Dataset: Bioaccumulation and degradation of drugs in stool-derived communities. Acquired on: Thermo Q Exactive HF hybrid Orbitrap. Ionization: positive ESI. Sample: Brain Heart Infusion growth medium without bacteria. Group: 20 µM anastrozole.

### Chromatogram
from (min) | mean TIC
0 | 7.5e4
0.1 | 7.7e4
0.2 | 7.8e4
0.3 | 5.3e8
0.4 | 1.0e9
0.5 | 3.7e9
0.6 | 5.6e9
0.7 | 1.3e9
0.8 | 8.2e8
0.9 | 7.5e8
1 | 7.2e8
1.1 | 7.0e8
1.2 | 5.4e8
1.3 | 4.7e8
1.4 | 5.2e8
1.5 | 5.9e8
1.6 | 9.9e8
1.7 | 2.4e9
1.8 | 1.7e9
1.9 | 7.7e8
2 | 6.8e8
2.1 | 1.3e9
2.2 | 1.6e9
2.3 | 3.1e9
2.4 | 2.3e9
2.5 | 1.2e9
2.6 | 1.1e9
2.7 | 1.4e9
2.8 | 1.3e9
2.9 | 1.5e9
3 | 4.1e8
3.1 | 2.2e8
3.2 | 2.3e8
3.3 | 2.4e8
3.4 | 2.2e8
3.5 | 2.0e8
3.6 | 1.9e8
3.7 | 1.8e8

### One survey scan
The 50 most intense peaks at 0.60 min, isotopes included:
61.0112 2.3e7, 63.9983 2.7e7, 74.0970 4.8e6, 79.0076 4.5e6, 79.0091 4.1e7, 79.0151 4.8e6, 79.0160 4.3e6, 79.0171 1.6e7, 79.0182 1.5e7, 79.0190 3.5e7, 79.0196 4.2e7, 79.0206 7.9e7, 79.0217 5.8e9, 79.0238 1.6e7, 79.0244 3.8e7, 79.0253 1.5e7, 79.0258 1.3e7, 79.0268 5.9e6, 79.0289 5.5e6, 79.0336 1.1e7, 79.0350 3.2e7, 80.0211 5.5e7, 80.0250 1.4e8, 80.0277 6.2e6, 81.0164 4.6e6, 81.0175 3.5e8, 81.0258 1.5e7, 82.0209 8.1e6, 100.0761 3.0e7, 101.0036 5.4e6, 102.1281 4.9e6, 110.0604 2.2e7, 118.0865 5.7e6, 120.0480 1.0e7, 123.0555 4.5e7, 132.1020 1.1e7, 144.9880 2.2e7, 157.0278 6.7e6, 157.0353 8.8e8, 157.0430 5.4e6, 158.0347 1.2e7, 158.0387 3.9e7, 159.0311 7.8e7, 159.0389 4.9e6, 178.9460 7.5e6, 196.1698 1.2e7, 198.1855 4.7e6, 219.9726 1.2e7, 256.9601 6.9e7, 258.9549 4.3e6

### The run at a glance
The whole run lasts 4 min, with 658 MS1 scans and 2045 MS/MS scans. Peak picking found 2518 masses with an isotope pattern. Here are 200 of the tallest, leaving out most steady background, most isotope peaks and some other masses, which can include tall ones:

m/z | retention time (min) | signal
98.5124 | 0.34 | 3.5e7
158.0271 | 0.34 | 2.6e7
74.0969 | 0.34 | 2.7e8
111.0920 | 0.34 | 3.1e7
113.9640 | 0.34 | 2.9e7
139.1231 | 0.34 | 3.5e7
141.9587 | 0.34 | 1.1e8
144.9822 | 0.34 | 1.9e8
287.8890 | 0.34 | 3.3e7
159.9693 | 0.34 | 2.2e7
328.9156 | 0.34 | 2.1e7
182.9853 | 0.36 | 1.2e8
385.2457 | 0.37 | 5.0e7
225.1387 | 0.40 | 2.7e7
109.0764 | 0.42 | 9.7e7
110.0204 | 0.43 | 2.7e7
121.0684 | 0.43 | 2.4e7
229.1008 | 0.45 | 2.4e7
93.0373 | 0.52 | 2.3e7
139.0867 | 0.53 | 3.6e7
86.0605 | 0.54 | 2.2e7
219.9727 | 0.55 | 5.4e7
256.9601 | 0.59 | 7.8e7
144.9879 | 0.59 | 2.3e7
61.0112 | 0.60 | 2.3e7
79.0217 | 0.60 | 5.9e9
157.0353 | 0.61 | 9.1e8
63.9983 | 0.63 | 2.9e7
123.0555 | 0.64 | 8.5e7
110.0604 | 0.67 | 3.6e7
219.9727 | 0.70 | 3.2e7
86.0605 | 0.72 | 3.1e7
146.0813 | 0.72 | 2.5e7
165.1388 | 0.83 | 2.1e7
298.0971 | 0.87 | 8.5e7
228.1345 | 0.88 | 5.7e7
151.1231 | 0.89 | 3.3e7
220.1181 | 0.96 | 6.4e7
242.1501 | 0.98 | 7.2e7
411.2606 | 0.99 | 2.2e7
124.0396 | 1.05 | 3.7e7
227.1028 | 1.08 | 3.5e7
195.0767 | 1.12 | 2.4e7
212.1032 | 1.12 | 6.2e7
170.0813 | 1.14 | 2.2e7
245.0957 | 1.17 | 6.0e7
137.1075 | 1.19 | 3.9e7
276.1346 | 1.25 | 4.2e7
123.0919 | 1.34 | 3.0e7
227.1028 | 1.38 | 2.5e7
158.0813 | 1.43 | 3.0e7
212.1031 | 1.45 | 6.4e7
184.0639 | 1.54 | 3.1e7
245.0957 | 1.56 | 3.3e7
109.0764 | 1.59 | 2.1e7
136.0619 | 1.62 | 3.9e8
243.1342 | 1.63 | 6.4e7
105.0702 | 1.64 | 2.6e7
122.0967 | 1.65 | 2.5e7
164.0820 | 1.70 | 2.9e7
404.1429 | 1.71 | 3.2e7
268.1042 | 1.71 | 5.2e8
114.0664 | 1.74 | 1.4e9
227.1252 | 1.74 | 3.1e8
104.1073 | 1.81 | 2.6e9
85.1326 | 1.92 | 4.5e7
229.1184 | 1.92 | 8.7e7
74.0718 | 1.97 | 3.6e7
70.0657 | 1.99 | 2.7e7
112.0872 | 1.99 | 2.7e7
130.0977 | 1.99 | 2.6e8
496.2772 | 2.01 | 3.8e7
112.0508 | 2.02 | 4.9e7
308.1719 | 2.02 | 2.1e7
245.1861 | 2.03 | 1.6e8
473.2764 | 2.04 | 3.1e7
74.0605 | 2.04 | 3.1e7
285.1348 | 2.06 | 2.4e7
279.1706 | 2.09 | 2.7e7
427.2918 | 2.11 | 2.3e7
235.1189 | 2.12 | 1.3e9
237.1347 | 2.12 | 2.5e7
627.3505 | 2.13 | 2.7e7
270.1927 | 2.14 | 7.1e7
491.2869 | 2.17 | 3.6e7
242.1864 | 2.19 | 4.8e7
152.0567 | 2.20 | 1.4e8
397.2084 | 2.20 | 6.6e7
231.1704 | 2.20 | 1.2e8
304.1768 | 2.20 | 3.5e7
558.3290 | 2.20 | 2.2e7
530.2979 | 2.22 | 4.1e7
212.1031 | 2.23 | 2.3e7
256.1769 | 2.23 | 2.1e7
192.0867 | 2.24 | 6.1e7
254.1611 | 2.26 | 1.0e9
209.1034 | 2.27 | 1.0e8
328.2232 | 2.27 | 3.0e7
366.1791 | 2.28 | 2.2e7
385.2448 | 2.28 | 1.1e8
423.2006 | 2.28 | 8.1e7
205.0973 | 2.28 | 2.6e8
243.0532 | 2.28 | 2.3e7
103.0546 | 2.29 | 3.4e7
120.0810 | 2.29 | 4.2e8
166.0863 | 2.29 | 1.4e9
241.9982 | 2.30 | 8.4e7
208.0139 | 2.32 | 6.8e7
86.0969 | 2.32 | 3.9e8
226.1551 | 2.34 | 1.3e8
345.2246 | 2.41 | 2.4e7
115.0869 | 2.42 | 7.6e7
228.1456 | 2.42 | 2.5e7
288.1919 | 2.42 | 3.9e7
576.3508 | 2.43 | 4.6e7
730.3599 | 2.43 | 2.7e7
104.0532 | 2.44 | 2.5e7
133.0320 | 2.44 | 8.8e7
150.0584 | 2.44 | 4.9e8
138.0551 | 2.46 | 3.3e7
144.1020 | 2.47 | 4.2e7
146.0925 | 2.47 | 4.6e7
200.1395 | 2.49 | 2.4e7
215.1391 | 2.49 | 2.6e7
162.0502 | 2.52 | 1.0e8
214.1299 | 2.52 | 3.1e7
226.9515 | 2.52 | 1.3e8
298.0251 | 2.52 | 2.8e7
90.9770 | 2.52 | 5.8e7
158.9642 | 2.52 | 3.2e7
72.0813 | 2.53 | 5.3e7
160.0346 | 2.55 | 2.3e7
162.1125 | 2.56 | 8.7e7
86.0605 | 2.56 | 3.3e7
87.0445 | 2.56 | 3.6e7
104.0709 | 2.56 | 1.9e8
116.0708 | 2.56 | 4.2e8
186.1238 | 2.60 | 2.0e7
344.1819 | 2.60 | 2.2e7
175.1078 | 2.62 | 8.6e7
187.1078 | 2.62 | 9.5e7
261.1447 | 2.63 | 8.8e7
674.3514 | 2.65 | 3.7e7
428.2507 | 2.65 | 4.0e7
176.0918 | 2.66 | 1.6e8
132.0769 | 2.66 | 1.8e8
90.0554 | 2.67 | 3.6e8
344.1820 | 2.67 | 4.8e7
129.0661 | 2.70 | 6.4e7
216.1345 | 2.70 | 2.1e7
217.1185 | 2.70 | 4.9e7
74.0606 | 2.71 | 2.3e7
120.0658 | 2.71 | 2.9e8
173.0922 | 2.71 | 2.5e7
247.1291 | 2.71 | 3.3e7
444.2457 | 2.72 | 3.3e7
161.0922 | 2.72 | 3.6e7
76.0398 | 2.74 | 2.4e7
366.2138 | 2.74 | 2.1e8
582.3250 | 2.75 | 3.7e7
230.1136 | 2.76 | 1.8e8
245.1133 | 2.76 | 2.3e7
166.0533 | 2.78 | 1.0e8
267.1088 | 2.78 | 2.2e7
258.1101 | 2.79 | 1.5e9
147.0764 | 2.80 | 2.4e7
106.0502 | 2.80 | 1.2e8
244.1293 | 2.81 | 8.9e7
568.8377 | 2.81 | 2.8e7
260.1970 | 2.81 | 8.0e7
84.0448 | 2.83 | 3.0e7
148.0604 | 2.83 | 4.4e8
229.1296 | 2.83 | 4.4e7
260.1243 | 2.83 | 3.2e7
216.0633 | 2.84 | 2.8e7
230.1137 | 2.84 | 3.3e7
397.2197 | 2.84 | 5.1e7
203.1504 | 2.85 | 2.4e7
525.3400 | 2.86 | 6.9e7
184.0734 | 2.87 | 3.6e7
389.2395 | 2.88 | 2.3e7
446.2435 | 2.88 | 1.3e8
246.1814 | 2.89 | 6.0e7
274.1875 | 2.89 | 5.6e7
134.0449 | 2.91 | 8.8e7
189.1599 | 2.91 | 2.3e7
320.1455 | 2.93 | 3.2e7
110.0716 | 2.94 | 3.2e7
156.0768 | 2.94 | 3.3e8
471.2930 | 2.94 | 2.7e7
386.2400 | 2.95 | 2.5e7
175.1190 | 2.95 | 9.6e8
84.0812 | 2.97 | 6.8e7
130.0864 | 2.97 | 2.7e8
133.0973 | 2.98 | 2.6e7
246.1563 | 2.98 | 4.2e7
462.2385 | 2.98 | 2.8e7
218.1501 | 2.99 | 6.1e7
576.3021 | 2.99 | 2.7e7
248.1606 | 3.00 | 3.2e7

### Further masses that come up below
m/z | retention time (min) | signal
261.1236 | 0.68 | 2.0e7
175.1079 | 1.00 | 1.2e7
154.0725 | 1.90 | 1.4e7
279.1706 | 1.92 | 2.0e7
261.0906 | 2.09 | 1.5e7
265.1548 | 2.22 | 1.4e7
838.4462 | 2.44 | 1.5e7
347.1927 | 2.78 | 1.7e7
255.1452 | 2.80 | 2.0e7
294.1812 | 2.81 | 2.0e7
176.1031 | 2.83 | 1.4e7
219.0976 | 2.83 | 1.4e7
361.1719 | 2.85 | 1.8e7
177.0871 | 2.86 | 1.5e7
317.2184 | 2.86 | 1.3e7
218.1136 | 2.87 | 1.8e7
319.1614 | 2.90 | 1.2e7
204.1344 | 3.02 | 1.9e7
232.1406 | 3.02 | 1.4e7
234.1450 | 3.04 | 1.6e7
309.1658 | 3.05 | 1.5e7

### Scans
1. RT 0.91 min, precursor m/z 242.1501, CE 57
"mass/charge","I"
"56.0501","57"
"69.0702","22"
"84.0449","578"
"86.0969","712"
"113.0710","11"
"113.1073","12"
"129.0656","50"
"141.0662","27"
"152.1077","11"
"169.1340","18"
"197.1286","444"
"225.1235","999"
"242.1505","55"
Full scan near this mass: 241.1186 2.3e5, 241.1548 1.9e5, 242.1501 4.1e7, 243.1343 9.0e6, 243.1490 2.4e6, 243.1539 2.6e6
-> [M+H]+ of C11H19N3O3; a weak lead is CC(C)CC1NC(=O)C(CCC(N)=O)NC1=O or something close to it. Likely class: Carboxylic acids and derivatives.
Fragment ions:
56.0501: C3H6N+
84.0449: C4H6NO+
86.0969: C5H12N+
129.0656: C5H9N2O2+
197.1286: C10H17N2O2+
225.1235: C11H17N2O3+
242.1505: precursor

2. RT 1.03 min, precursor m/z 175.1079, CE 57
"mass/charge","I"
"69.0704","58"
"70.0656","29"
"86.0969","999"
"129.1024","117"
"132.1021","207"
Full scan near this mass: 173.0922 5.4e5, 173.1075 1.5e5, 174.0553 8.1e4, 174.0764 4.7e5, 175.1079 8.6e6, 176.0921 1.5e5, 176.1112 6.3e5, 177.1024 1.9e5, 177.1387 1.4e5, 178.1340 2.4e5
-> [M+H]+ of C7H14N2O3; a weak lead is 2-(carbamoylamino)-3-methylpentanoic acid, CCC(C)C(NC(N)=O)C(=O)O or something close to it. Likely class: Carboxylic acids and derivatives.
Structure candidates for C7H14N2O3 [M+H]+, most likely first:
2-(carbamoylamino)-3-methylpentanoic acid, CCC(C)C(NC(N)=O)C(=O)O: 0.40
CC(C)CC(NC(N)=O)C(=O)O: 0.04
other: 0.56
Fragment ions:
69.0704: C5H9+
86.0969: C5H12N+
129.1024: C6H13N2O+
132.1021: C6H14NO2+

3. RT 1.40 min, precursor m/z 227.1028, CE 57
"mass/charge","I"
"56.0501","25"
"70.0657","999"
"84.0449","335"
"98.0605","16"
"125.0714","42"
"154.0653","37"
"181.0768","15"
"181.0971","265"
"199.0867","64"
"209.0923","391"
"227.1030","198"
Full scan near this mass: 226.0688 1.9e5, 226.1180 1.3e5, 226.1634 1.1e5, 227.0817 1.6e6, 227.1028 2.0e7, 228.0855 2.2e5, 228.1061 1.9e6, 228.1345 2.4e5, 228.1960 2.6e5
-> [M+H]+ of C10H14N2O4; a weak lead is Cyclo(Pro-Glu), O=C(O)CCC1NC(=O)C2CCCN2C1=O or something close to it. Likely class: Carboxylic acids and derivatives.
Fragment ions:
70.0657: C4H8N+
84.0449: C4H6NO+
125.0714: C6H9N2O+
181.0971: C9H13N2O2+
209.0923: C10H13N2O3+
227.1030: precursor

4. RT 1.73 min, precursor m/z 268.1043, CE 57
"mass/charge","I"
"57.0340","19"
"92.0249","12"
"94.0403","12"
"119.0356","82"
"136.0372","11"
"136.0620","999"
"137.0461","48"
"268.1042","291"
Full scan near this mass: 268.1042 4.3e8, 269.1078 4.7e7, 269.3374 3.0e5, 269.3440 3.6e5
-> [M+H]+ of Adenosine (C10H13N5O4); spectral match. Nc1ncnc2c1ncn2C1OC(CO)C(O)C1O. Belongs to Nucleosides, nucleotides, and analogues / Purine nucleosides.
Fragment ions:
57.0340: C3H5O+
92.0249: C4H2N3+
94.0403: C4H4N3+
119.0356: C5H3N4+
136.0620: C5H6N5+ protonated adenine
137.0461: C5H5N4O+
268.1042: precursor

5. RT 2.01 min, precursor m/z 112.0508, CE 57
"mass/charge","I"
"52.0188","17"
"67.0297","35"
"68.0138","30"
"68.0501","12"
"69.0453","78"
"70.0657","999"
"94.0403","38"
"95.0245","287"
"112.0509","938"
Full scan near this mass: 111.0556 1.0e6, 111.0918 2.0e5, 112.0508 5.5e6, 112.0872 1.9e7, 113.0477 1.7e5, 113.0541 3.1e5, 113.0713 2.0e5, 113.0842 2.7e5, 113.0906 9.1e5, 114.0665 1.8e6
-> [M+H]+ of C4H5N3O, probably Cytosine, N=c1ccnc(O)[nH]1. The spectrum may be mixed.

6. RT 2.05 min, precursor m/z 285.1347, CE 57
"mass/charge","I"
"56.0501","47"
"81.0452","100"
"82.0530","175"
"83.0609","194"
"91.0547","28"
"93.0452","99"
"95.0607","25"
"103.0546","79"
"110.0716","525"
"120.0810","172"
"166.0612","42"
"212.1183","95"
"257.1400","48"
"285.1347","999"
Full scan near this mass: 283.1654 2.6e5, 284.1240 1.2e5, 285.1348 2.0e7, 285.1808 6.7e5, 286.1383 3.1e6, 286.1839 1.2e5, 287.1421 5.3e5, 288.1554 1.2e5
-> [M+H]+ of C15H16N4O2; a weak lead is CYCLO(-HIS-PHE), O=C1NC(Cc2cnc[nH]2)C(=O)NC1Cc1ccccc1 or something close to it. Likely class: Carboxylic acids and derivatives.
Fragment ions:
56.0501: C3H6N+
81.0452: C4H5N2+
83.0609: C4H7N2+
91.0547: C7H7+
93.0452: C5H5N2+
95.0607: C5H7N2+
103.0546: C8H7+
110.0716: C5H8N3+
120.0810: C8H10N+
166.0612: C7H8N3O2+
212.1183: C13H14N3+
257.1400: C14H17N4O+
285.1347: precursor

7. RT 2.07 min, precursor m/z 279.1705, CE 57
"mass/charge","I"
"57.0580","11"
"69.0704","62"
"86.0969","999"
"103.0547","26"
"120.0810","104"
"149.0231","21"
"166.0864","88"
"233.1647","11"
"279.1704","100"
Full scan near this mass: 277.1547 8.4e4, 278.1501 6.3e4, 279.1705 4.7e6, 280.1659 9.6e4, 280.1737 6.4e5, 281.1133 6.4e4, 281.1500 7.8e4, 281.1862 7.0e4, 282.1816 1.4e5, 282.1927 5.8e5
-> [M+H]+ of C15H22N2O3; a weak lead is H-Leu-Phe-OH, CC(C)CC(N)C(=O)NC(Cc1ccccc1)C(=O)O or something close to it. Likely class: Carboxylic acids and derivatives.
Fragment ions:
69.0704: C5H9+
86.0969: C5H12N+
120.0810: C8H10N+
166.0864: C9H12NO2+
279.1704: precursor

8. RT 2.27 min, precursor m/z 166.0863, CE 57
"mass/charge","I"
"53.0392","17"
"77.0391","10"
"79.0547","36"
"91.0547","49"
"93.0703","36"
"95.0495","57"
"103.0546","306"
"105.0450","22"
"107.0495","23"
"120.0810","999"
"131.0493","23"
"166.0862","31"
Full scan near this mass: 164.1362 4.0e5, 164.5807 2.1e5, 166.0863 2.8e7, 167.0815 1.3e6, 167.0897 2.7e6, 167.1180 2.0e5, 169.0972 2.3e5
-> Level 2: Phenylalanine | C9H11NO2 | [M+H]+ | NC(Cc1ccccc1)C(=O)O. (Organic acids and derivatives > Carboxylic acids and derivatives).
Fragment ions:
53.0392: C4H5+
79.0547: C6H7+ from *c1ccccc1
91.0547: C7H7+ benzyl/tropylium
93.0703: C7H9+ from *Cc1ccccc1
95.0495: C6H7O+
103.0546: C8H7+
107.0495: C7H7O+
120.0810: C8H10N+ phenylalanine immonium
166.0862: precursor

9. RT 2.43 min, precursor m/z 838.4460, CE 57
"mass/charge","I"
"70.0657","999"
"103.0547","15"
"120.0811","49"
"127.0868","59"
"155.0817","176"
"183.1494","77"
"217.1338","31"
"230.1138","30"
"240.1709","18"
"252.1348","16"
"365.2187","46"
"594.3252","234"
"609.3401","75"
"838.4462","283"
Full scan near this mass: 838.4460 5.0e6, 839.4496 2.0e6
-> [M+H]+ of C41H59N9O10; a weak lead is CCC(C)C(NC(=O)C1CCCN1C(=O)CNC(=O)C1CCCN1C(=O)C(Cc1ccccc1)NC(=O)C1CCCN1)C(=O)N1CCCC1C(=O)NC(CC(N)=O)C(=O)O or something close to it.
Structure candidates for C41H59N9O10 [M+H]+, most likely first:
CCC(C)C(NC(=O)C1CCCN1C(=O)CNC(=O)C1CCCN1C(=O)C(Cc1ccccc1)NC(=O)C1CCCN1)C(=O)N1CCCC1C(=O)NC(CC(N)=O)C(=O)O: 0.42
CC(C)CC(NC(=O)C1CCCN1C(=O)CNC(=O)C1CCCN1C(=O)C(Cc1ccccc1)NC(=O)C1CCCN1)C(=O)N1CCCC1C(=O)NC(CC(N)=O)C(=O)O (in silico): 0.03
other: 0.55
Fragment ions:
70.0657: C4H8N+
120.0811: C8H10N+
127.0868: C6H11N2O+
155.0817: C7H11N2O2+
183.1494: C10H19N2O+
594.3252: C27H44N7O8+
838.4462: precursor

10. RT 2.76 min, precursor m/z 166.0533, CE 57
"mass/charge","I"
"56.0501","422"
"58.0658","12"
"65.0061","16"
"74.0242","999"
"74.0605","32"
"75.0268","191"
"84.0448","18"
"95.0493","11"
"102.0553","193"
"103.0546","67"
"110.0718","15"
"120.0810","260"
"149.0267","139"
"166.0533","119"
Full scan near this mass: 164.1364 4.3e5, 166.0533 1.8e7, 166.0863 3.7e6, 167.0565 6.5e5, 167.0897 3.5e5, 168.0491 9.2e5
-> Neutral formula C5H11NO3S ([M+H]+); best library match Methionine sulfoxide, SMILES CS(=O)CCC(N)C(=O)O. (Organic acids and derivatives > Carboxylic acids and derivatives).
Fragment ions:
56.0501: C3H6N+
74.0242: C2H4NO2+
74.0605: C3H8NO+
84.0448: C4H6NO+
102.0553: C4H8NO2+ from *CCC(N)C(=O)O
149.0267: C5H9O3S+
166.0533: precursor

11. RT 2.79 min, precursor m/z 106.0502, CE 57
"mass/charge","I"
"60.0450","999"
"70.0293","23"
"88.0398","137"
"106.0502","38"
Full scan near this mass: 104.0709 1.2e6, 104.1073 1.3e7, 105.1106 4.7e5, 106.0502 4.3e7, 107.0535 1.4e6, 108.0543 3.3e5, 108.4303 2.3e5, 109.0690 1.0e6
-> [M+H]+ of C3H7NO3: SERINE, NC(CO)C(=O)O. Likely class: Carboxylic acids and derivatives.
Structure candidates for C3H7NO3 [M+H]+, most likely first:
SERINE, NC(CO)C(=O)O: 0.92
other: 0.08
Fragment ions:
60.0450: C2H6NO+
88.0398: C3H6NO2+
106.0502: precursor

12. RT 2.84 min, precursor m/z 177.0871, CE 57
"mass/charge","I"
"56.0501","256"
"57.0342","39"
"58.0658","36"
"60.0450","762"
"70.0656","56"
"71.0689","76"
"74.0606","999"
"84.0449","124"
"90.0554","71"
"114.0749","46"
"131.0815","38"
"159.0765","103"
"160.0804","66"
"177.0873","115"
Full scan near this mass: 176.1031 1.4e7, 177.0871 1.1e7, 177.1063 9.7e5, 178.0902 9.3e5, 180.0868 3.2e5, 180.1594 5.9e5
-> [M+H]+ of C6H12N2O4; a weak lead is H-ser-ala-oh, CC(NC(=O)C(N)CO)C(=O)O or something close to it. Likely class: Carboxylic acids and derivatives.
Fragment ions:
56.0501: C3H6N+
60.0450: C2H6NO+
70.0656: C4H8N+
74.0606: C3H8NO+
84.0449: C4H6NO+
90.0554: C3H8NO2+
159.0765: C6H11N2O3+
177.0873: precursor

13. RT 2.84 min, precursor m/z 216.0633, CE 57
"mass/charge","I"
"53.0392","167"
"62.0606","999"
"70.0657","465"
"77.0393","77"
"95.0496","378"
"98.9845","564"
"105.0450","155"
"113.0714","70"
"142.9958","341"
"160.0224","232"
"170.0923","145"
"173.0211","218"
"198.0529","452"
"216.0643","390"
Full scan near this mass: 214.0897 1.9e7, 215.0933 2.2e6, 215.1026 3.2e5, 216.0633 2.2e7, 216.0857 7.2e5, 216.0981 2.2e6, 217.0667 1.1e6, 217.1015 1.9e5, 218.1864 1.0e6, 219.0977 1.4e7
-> [M+H]+ of C5H14NO6P, probably glycerol-3-phosphoethanolamine, NCCOP(=O)(O)OCC(O)CO.
Structure candidates for C5H14NO6P [M+H]+, most likely first:
glycerol-3-phosphoethanolamine, NCCOP(=O)(O)OCC(O)CO: 0.87
other: 0.13
Fragment ions:
53.0392: C4H5+
62.0606: C2H8NO+
70.0657: C4H8N+
98.9845: H4O4P+
173.0211: C3H10O6P+
198.0529: C5H13NO5P+
216.0643: precursor

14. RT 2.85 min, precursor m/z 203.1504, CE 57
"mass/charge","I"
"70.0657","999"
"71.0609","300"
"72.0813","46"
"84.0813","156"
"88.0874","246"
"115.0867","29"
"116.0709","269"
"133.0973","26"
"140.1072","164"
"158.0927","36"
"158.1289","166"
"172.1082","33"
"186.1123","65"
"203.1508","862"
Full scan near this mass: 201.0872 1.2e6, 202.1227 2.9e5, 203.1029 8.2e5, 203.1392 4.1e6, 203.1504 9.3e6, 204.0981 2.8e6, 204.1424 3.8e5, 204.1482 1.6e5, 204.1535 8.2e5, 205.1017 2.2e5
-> Tentatively Symmetric dimethylarginine, CN=C(NC)NCCCC(N)C(=O)O (C8H18N4O2, [M+H]+). Likely class: Carboxylic acids and derivatives.
Structure candidates for C8H18N4O2 [M+H]+, most likely first:
Symmetric dimethylarginine, CN=C(NC)NCCCC(N)C(=O)O: 0.63
N,N-dimethylarginine, [H]N=C(NCCCC(N)C(=O)O)N(C)C: 0.03
other: 0.34
Fragment ions:
70.0657: C4H8N+
71.0609: C3H7N2+
72.0813: C4H10N+
84.0813: C5H10N+
88.0874: C3H10N3+
116.0709: C5H10NO2+
158.1289: C7H16N3O+
203.1508: precursor

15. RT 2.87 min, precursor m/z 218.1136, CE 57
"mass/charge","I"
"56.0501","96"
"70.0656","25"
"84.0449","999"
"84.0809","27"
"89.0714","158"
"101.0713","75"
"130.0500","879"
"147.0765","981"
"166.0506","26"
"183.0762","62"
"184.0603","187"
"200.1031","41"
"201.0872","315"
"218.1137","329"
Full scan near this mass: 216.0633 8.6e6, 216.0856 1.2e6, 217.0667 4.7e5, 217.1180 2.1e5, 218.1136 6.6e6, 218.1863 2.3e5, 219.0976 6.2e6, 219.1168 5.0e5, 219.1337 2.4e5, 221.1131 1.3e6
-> [M+H]+ of C8H15N3O4; a weak lead is Alanyl-l-glutamine, CC(N)C(=O)NC(CCC(N)=O)C(=O)O or something close to it. Likely class: Carboxylic acids and derivatives.
Fragment ions:
56.0501: C3H6N+
84.0449: C4H6NO+
89.0714: C3H9N2O+
101.0713: C4H9N2O+
130.0500: C5H8NO3+
147.0765: C5H11N2O3+
183.0762: C8H11N2O3+
200.1031: C8H14N3O3+
201.0872: C8H13N2O4+
218.1137: precursor

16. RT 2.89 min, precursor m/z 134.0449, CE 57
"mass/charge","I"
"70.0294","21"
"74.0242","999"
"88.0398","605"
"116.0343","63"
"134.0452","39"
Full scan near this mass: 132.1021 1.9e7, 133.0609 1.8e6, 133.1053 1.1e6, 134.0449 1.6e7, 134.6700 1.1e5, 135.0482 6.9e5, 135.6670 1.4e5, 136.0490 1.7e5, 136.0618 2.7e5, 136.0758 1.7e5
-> [M+H]+ of C4H7NO4: Aspartic acid, NC(CC(=O)O)C(=O)O. Likely class: Carboxylic acids and derivatives.
Structure candidates for C4H7NO4 [M+H]+, most likely first:
Aspartic acid, NC(CC(=O)O)C(=O)O: 0.97
other: 0.03
Fragment ions:
74.0242: C2H4NO2+
88.0398: C3H6NO2+
116.0343: C4H6NO3+
134.0452: precursor

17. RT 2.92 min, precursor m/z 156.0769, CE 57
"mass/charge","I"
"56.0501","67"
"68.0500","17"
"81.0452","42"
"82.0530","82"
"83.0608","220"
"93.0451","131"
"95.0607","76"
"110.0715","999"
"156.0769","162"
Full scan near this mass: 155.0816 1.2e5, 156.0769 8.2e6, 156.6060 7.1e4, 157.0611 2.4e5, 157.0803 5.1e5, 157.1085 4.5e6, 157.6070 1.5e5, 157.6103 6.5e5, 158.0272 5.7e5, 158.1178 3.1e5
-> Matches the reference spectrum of histidine. Formula C6H9N3O2, ion [M+H]+, structure NC(Cc1cnc[nH]1)C(=O)O. Class: Carboxylic acids and derivatives.
Fragment ions:
56.0501: C3H6N+
68.0500: C4H6N+
81.0452: C4H5N2+ from *Cc1cnc[nH]1
83.0608: C4H7N2+ from *Cc1cnc[nH]1
93.0451: C5H5N2+
95.0607: C5H7N2+
110.0715: C5H8N3+ histidine immonium
156.0769: precursor

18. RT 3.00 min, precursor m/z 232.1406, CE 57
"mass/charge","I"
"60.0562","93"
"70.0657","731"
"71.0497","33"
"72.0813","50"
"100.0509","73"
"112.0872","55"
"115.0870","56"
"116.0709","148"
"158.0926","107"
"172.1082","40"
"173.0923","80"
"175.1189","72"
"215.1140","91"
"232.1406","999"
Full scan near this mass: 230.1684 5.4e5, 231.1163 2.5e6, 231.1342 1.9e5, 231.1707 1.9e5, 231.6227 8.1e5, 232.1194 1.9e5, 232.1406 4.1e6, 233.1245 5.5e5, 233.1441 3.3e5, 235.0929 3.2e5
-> [M+H]+ of C8H17N5O3; a weak lead is Gly-Arg, N=C(N)NCCCC(NC(=O)CN)C(=O)O or something close to it. Likely class: Carboxylic acids and derivatives.
Fragment ions:
70.0657: C4H8N+
71.0497: C4H7O+
72.0813: C4H10N+
100.0509: C3H6N3O+
112.0872: C5H10N3+
115.0870: C5H11N2O+
116.0709: C5H10NO2+
158.0926: C6H12N3O2+
172.1082: C7H14N3O2+
173.0923: C7H13N2O3+
175.1189: C6H15N4O2+
215.1140: C8H15N4O3+
232.1406: precursor

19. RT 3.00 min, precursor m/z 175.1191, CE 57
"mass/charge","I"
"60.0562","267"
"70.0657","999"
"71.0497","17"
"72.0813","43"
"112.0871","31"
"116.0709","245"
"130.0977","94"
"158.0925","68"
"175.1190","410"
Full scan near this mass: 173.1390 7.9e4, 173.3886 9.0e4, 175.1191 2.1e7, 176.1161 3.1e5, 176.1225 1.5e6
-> Neutral formula C6H14N4O2 ([M+H]+); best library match Arginine, SMILES N=C(N)NCCCC(N)C(=O)O. Belongs to Carboxylic acids and derivatives.
Fragment ions:
70.0657: C4H8N+
71.0497: C4H7O+
72.0813: C4H10N+
112.0871: C5H10N3+
116.0709: C5H10NO2+ from *CCCC(N)C(=O)O
130.0977: C5H12N3O+
158.0925: C6H12N3O2+
175.1190: precursor

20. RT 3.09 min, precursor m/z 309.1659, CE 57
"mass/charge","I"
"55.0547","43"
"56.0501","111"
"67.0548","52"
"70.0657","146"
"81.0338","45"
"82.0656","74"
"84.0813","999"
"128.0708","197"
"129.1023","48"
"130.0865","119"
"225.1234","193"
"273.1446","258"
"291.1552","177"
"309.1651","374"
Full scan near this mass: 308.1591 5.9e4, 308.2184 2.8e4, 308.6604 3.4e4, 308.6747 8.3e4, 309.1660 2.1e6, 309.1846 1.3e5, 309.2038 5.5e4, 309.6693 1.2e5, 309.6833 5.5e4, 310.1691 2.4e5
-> C12H24N2O7, [M+H]+: fructosyl-lysine or an isomer (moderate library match). NC(CCCCNCC(=O)C(O)C(O)C(O)CO)C(=O)O. (Organic acids and derivatives > Carboxylic acids and derivatives).
Fragment ions:
55.0547: C4H7+
56.0501: C3H6N+
67.0548: C5H7+
70.0657: C4H8N+
81.0338: C5H5O+
82.0656: C5H8N+
84.0813: C5H10N+
128.0708: C6H10NO2+
130.0865: C6H12NO2+
225.1234: C11H17N2O3+
273.1446: C12H21N2O5+
291.1552: C12H23N2O6+
309.1651: precursor

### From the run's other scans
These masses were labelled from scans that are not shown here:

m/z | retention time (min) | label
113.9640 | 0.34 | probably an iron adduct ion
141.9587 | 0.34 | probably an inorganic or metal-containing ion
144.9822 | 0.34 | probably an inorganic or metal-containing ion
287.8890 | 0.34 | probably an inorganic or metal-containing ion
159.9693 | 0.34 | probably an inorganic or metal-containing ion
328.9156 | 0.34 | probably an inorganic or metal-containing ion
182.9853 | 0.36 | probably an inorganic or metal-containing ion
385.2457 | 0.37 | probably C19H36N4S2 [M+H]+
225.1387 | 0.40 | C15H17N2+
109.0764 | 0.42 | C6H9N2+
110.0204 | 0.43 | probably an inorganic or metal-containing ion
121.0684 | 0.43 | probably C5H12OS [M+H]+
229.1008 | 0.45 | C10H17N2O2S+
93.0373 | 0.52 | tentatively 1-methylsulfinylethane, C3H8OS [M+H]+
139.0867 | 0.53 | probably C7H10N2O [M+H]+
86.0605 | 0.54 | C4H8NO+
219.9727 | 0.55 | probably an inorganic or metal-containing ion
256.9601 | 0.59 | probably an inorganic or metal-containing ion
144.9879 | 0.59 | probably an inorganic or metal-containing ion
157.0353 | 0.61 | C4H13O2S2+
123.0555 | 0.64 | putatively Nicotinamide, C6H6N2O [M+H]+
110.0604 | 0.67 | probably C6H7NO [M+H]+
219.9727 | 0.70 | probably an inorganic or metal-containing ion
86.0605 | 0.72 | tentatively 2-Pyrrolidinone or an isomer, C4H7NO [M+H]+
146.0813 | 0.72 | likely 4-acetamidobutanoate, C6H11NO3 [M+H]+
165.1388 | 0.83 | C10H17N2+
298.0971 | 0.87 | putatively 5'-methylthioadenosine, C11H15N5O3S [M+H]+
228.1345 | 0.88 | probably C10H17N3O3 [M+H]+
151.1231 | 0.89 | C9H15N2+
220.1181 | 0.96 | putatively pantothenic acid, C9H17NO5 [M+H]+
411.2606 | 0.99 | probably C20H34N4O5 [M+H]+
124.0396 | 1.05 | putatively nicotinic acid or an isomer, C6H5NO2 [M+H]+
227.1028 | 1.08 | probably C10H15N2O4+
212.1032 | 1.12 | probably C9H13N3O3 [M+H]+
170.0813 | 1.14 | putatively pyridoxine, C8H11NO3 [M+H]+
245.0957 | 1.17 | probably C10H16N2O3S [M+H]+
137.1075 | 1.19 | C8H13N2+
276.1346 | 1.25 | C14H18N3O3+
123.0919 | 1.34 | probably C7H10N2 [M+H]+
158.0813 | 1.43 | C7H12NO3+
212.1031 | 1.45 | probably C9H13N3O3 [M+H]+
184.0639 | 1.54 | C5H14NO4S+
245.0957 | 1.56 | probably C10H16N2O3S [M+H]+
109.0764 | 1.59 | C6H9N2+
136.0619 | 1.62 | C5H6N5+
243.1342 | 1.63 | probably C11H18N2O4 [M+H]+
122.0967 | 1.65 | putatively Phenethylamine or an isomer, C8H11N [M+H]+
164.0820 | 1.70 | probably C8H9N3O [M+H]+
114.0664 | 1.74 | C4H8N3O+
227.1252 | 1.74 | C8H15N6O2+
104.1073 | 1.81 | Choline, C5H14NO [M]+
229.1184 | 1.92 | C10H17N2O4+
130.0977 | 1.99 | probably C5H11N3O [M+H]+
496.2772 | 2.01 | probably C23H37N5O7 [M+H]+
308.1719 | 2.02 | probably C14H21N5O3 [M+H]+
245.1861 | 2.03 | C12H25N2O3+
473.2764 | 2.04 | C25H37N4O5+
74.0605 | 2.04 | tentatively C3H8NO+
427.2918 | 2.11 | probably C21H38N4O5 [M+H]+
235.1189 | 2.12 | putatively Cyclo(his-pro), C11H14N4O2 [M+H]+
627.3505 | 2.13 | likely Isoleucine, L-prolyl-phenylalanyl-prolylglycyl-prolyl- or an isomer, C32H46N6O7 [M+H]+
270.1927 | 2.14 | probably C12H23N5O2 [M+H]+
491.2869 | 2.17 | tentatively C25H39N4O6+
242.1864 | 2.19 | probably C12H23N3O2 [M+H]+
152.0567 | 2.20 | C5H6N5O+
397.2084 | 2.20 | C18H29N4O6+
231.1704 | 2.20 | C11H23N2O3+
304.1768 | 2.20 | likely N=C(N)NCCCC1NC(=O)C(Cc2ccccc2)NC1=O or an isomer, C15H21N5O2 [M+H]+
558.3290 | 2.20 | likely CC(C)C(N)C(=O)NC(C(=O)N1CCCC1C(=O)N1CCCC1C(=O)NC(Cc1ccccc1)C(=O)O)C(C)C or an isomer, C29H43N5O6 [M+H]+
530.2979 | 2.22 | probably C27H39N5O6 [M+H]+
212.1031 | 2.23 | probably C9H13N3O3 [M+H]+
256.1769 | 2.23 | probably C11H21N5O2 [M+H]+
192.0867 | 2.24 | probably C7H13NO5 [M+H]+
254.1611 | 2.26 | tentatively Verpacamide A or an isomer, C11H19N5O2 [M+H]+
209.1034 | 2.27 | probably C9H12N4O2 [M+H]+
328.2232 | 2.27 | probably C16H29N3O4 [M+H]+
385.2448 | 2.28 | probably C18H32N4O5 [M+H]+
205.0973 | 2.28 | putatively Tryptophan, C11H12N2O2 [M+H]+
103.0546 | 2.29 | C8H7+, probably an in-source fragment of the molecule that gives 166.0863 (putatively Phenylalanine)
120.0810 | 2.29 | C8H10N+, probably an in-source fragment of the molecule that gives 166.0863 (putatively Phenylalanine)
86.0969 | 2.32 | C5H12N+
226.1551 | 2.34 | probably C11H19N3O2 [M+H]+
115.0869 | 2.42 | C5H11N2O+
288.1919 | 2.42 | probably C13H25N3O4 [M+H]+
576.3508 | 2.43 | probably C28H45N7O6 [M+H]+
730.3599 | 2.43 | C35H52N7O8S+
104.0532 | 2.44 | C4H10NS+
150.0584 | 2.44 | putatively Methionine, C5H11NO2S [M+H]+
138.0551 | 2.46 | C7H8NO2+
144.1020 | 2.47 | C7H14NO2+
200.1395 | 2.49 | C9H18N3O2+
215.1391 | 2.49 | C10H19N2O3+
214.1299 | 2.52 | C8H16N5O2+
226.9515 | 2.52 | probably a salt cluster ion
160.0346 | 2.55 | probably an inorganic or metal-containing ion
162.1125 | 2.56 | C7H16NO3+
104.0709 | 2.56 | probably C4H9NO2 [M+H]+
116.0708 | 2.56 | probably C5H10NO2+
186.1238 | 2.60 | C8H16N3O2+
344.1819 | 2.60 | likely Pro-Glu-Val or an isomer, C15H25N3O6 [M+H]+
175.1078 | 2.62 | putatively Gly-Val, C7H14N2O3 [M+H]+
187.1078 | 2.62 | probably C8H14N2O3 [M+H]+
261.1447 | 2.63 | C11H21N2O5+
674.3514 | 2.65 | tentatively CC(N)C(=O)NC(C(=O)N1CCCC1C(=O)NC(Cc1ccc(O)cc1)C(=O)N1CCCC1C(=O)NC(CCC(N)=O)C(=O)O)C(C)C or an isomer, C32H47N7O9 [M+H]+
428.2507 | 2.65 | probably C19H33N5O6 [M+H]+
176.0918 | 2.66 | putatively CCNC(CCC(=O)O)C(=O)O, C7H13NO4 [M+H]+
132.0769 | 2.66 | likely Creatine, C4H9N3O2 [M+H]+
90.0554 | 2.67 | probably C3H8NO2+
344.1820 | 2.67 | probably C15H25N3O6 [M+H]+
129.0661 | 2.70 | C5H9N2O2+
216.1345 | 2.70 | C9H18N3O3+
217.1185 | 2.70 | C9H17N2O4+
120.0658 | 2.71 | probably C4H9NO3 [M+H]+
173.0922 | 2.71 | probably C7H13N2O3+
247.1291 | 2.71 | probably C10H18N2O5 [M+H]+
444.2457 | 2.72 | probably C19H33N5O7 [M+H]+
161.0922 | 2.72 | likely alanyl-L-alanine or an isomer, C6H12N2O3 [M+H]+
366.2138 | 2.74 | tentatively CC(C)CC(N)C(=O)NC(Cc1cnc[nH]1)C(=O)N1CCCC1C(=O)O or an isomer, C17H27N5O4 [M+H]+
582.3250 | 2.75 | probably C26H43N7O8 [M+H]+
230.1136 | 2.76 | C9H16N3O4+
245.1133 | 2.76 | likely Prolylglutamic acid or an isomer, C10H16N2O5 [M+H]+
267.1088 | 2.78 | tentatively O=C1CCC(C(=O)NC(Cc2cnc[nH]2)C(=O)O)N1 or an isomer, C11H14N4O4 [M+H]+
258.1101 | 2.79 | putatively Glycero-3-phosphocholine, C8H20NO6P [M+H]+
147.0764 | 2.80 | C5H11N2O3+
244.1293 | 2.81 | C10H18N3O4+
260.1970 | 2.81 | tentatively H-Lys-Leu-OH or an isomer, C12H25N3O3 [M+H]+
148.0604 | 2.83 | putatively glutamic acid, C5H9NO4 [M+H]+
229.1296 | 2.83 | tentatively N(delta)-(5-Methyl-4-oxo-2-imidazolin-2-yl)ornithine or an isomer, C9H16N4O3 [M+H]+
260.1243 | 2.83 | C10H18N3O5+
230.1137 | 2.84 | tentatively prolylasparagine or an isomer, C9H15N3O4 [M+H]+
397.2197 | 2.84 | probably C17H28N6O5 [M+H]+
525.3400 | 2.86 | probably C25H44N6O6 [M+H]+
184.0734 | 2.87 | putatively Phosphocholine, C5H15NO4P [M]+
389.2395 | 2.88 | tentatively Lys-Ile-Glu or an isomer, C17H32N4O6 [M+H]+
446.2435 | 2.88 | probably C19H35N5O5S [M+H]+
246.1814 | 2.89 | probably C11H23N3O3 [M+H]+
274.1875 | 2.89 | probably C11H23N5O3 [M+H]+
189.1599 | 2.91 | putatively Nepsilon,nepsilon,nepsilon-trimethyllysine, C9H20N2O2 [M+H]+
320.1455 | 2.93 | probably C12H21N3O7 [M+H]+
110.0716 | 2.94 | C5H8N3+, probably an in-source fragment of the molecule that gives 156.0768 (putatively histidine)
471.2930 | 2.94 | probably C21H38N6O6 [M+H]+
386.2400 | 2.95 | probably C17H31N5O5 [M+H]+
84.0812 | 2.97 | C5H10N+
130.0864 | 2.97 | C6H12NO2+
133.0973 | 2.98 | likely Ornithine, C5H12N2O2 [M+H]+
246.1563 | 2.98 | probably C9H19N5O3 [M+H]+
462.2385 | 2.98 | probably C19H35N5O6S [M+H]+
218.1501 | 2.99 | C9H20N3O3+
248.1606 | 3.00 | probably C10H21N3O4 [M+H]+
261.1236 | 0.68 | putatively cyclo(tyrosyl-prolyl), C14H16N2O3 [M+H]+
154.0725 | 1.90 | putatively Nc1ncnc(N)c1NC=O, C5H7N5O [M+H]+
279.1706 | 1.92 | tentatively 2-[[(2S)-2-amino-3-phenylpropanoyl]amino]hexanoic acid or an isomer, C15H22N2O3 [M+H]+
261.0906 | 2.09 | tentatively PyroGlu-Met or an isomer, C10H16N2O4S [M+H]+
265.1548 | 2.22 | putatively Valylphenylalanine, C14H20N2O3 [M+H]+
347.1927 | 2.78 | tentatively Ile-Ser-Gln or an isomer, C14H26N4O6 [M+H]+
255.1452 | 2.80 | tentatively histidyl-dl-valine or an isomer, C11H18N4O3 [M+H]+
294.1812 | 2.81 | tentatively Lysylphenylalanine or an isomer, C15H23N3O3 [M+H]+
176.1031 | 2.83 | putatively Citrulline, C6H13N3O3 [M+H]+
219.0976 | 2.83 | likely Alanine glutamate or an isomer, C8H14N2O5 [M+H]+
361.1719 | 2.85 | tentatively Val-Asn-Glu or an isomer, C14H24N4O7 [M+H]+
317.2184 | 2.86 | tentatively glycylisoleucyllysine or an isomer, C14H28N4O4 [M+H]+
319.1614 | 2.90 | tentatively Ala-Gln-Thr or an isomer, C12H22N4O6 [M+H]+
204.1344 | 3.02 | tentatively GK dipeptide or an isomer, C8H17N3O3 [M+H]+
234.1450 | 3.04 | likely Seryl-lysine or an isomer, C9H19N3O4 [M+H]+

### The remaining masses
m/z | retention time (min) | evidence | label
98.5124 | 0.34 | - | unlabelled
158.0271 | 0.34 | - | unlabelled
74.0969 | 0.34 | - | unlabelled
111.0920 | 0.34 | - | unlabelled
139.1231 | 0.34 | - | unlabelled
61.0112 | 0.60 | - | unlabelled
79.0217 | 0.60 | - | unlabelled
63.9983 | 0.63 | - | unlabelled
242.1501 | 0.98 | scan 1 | tentatively CC(C)CC1NC(=O)C(CCC(N)=O)NC1=O or an isomer, C11H19N3O3 [M+H]+
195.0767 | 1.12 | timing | probably [M+H-NH3]+ of the molecule that gives 212.1032 (C9H13N3O3)
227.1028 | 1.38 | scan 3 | tentatively Cyclo(Pro-Glu) or an isomer, C10H14N2O4 [M+H]+
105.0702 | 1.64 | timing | probably [M+H-NH3]+ of the molecule that gives 122.0967 (putatively Phenethylamine or an isomer)
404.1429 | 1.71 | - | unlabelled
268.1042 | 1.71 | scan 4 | putatively Adenosine, C10H13N5O4 [M+H]+
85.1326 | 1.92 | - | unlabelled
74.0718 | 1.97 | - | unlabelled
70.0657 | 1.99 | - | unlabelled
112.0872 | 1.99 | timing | probably [M+H-H2O]+ of the molecule that gives 130.0977 (C5H11N3O)
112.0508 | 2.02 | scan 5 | likely Cytosine, C4H5N3O [M+H]+ (the spectrum may be mixed)
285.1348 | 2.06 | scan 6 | tentatively CYCLO(-HIS-PHE) or an isomer, C15H16N4O2 [M+H]+
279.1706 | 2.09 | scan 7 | tentatively H-Leu-Phe-OH or an isomer, C15H22N2O3 [M+H]+
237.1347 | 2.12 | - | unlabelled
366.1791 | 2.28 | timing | probably [M+K]+ of the molecule that gives 328.2232 (C16H29N3O4)
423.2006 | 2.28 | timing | probably [M+K]+ of the molecule that gives 385.2448 (C18H32N4O5)
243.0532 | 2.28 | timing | probably [M+K]+ of the molecule that gives 205.0973 (putatively Tryptophan)
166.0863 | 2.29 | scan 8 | putatively Phenylalanine, C9H11NO2 [M+H]+
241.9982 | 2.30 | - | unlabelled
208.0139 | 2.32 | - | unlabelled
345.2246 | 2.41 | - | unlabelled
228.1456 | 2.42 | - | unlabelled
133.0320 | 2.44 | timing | probably [M+H-NH3]+ of the molecule that gives 150.0584 (putatively Methionine)
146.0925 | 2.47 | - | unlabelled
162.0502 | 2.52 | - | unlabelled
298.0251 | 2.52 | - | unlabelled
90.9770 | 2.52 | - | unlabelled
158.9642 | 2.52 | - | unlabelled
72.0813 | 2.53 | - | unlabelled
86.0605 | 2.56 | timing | probably [M+H-H2O]+ of the molecule that gives 104.0709 (C4H9NO2)
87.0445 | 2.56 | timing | probably [M+H-NH3]+ of the molecule that gives 104.0709 (C4H9NO2)
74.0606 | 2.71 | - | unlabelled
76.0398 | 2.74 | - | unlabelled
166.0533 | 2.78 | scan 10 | putatively Methionine sulfoxide, C5H11NO3S [M+H]+
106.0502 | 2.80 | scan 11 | SERINE, C3H7NO3 [M+H]+
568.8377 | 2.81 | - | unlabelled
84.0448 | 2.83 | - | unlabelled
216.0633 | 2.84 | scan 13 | likely glycerol-3-phosphoethanolamine, C5H14NO6P [M+H]+
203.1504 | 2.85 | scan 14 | tentatively Symmetric dimethylarginine, C8H18N4O2 [M+H]+
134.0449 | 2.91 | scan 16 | Aspartic acid, C4H7NO4 [M+H]+
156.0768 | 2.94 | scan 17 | putatively histidine, C6H9N3O2 [M+H]+
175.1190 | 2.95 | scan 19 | putatively Arginine, C6H14N4O2 [M+H]+
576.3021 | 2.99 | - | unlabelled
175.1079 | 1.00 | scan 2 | tentatively 2-(carbamoylamino)-3-methylpentanoic acid or an isomer, C7H14N2O3 [M+H]+
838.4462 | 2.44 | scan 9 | tentatively CCC(C)C(NC(=O)C1CCCN1C(=O)CNC(=O)C1CCCN1C(=O)C(Cc1ccccc1)NC(=O)C1CCCN1)C(=O)N1CCCC1C(=O)NC(CC(N)=O)C(=O)O or an isomer, C41H59N9O10 [M+H]+
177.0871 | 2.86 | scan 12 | tentatively H-ser-ala-oh or an isomer, C6H12N2O4 [M+H]+
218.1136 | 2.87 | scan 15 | tentatively Alanyl-l-glutamine or an isomer, C8H15N3O4 [M+H]+
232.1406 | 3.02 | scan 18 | tentatively Gly-Arg or an isomer, C8H17N5O3 [M+H]+
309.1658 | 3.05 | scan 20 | tentatively fructosyl-lysine or an isomer, C12H24N2O7 [M+H]+

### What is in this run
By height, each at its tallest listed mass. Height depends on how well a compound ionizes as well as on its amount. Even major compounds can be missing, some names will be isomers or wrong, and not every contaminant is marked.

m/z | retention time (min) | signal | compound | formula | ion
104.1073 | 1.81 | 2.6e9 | Choline | C5H14NO | [M]+
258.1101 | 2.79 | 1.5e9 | putatively Glycero-3-phosphocholine | C8H20NO6P | [M+H]+
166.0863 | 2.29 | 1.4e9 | putatively Phenylalanine | C9H11NO2 | [M+H]+
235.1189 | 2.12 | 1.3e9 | putatively Cyclo(his-pro) | C11H14N4O2 | [M+H]+
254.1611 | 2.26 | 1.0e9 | tentatively Verpacamide A or an isomer | C11H19N5O2 | [M+H]+
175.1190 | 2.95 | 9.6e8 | putatively Arginine | C6H14N4O2 | [M+H]+
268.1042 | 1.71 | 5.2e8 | putatively Adenosine | C10H13N5O4 | [M+H]+
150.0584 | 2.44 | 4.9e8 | putatively Methionine | C5H11NO2S | [M+H]+
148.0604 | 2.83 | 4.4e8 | putatively glutamic acid | C5H9NO4 | [M+H]+
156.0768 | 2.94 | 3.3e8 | putatively histidine | C6H9N3O2 | [M+H]+
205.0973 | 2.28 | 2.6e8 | putatively Tryptophan | C11H12N2O2 | [M+H]+
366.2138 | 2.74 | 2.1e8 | tentatively CC(C)CC(N)C(=O)NC(Cc1cnc[nH]1)C(=O)N1CCCC1C(=O)O or an isomer | C17H27N5O4 | [M+H]+
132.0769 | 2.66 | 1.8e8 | likely Creatine | C4H9N3O2 | [M+H]+
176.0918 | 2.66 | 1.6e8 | putatively CCNC(CCC(=O)O)C(=O)O | C7H13NO4 | [M+H]+
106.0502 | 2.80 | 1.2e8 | SERINE | C3H7NO3 | [M+H]+
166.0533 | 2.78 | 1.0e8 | putatively Methionine sulfoxide | C5H11NO3S | [M+H]+
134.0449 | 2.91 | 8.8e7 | Aspartic acid | C4H7NO4 | [M+H]+
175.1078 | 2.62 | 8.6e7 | putatively Gly-Val | C7H14N2O3 | [M+H]+
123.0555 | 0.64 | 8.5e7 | putatively Nicotinamide | C6H6N2O | [M+H]+
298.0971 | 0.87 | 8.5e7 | putatively 5'-methylthioadenosine | C11H15N5O3S | [M+H]+
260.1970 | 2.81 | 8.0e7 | tentatively H-Lys-Leu-OH or an isomer | C12H25N3O3 | [M+H]+
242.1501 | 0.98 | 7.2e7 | tentatively CC(C)CC1NC(=O)C(CCC(N)=O)NC1=O or an isomer | C11H19N3O3 | [M+H]+
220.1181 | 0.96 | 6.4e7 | putatively pantothenic acid | C9H17NO5 | [M+H]+
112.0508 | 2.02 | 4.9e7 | likely Cytosine (the spectrum may be mixed) | C4H5N3O | [M+H]+
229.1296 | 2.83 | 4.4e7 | tentatively N(delta)-(5-Methyl-4-oxo-2-imidazolin-2-yl)ornithine or an isomer | C9H16N4O3 | [M+H]+
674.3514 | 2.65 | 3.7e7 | tentatively CC(N)C(=O)NC(C(=O)N1CCCC1C(=O)NC(Cc1ccc(O)cc1)C(=O)N1CCCC1C(=O)NC(CCC(N)=O)C(=O)O)C(C)C or an isomer | C32H47N7O9 | [M+H]+
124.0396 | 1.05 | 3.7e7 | putatively nicotinic acid or an isomer | C6H5NO2 | [M+H]+
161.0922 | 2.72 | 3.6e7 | likely alanyl-L-alanine or an isomer | C6H12N2O3 | [M+H]+
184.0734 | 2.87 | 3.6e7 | putatively Phosphocholine | C5H15NO4P | [M]+
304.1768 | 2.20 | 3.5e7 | likely N=C(N)NCCCC1NC(=O)C(Cc2ccccc2)NC1=O or an isomer | C15H21N5O2 | [M+H]+
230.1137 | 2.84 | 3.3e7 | tentatively prolylasparagine or an isomer | C9H15N3O4 | [M+H]+
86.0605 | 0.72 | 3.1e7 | tentatively 2-Pyrrolidinone or an isomer | C4H7NO | [M+H]+
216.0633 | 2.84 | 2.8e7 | likely glycerol-3-phosphoethanolamine | C5H14NO6P | [M+H]+
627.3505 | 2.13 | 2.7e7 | likely Isoleucine, L-prolyl-phenylalanyl-prolylglycyl-prolyl- or an isomer | C32H46N6O7 | [M+H]+
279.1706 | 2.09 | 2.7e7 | tentatively H-Leu-Phe-OH or an isomer | C15H22N2O3 | [M+H]+
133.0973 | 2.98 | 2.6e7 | likely Ornithine | C5H12N2O2 | [M+H]+
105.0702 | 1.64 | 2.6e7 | putatively Phenethylamine or an isomer | C8H11N | probably [M+H-NH3]+
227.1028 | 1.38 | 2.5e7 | tentatively Cyclo(Pro-Glu) or an isomer | C10H14N2O4 | [M+H]+
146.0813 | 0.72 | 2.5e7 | likely 4-acetamidobutanoate | C6H11NO3 | [M+H]+
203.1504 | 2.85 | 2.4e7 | tentatively Symmetric dimethylarginine | C8H18N4O2 | [M+H]+
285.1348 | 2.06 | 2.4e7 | tentatively CYCLO(-HIS-PHE) or an isomer | C15H16N4O2 | [M+H]+
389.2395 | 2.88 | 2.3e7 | tentatively Lys-Ile-Glu or an isomer | C17H32N4O6 | [M+H]+
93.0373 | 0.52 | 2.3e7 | tentatively 1-methylsulfinylethane | C3H8OS | [M+H]+
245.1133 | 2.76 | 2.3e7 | likely Prolylglutamic acid or an isomer | C10H16N2O5 | [M+H]+
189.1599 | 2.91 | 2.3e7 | putatively Nepsilon,nepsilon,nepsilon-trimethyllysine | C9H20N2O2 | [M+H]+
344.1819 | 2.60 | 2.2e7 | likely Pro-Glu-Val or an isomer | C15H25N3O6 | [M+H]+
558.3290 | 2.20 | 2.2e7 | likely CC(C)C(N)C(=O)NC(C(=O)N1CCCC1C(=O)N1CCCC1C(=O)NC(Cc1ccccc1)C(=O)O)C(C)C or an isomer | C29H43N5O6 | [M+H]+
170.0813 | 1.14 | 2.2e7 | putatively pyridoxine | C8H11NO3 | [M+H]+
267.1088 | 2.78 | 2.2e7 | tentatively O=C1CCC(C(=O)NC(Cc2cnc[nH]2)C(=O)O)N1 or an isomer | C11H14N4O4 | [M+H]+
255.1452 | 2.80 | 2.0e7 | tentatively histidyl-dl-valine or an isomer | C11H18N4O3 | [M+H]+
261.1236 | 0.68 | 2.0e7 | putatively cyclo(tyrosyl-prolyl) | C14H16N2O3 | [M+H]+
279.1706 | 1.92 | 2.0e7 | tentatively 2-[[(2S)-2-amino-3-phenylpropanoyl]amino]hexanoic acid or an isomer | C15H22N2O3 | [M+H]+
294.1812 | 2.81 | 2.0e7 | tentatively Lysylphenylalanine or an isomer | C15H23N3O3 | [M+H]+
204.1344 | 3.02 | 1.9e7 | tentatively GK dipeptide or an isomer | C8H17N3O3 | [M+H]+
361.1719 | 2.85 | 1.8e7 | tentatively Val-Asn-Glu or an isomer | C14H24N4O7 | [M+H]+
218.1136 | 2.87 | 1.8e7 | tentatively Alanyl-l-glutamine or an isomer | C8H15N3O4 | [M+H]+
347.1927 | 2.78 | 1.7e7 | tentatively Ile-Ser-Gln or an isomer | C14H26N4O6 | [M+H]+
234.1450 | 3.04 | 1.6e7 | likely Seryl-lysine or an isomer | C9H19N3O4 | [M+H]+
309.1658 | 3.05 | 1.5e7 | tentatively fructosyl-lysine or an isomer | C12H24N2O7 | [M+H]+
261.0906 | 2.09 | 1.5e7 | tentatively PyroGlu-Met or an isomer | C10H16N2O4S | [M+H]+
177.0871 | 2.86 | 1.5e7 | tentatively H-ser-ala-oh or an isomer | C6H12N2O4 | [M+H]+
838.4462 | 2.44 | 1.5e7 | tentatively CCC(C)C(NC(=O)C1CCCN1C(=O)CNC(=O)C1CCCN1C(=O)C(Cc1ccccc1)NC(=O)C1CCCN1)C(=O)N1CCCC1C(=O)NC(CC(N)=O)C(=O)O or an isomer | C41H59N9O10 | [M+H]+
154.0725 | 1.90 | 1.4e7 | putatively Nc1ncnc(N)c1NC=O | C5H7N5O | [M+H]+
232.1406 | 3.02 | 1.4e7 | tentatively Gly-Arg or an isomer | C8H17N5O3 | [M+H]+
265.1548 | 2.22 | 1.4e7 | putatively Valylphenylalanine | C14H20N2O3 | [M+H]+
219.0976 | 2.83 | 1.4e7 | likely Alanine glutamate or an isomer | C8H14N2O5 | [M+H]+
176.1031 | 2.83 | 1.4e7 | putatively Citrulline | C6H13N3O3 | [M+H]+
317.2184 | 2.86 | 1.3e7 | tentatively glycylisoleucyllysine or an isomer | C14H28N4O4 | [M+H]+
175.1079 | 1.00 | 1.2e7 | tentatively 2-(carbamoylamino)-3-methylpentanoic acid or an isomer | C7H14N2O3 | [M+H]+
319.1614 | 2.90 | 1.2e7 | tentatively Ala-Gln-Thr or an isomer | C12H22N4O6 | [M+H]+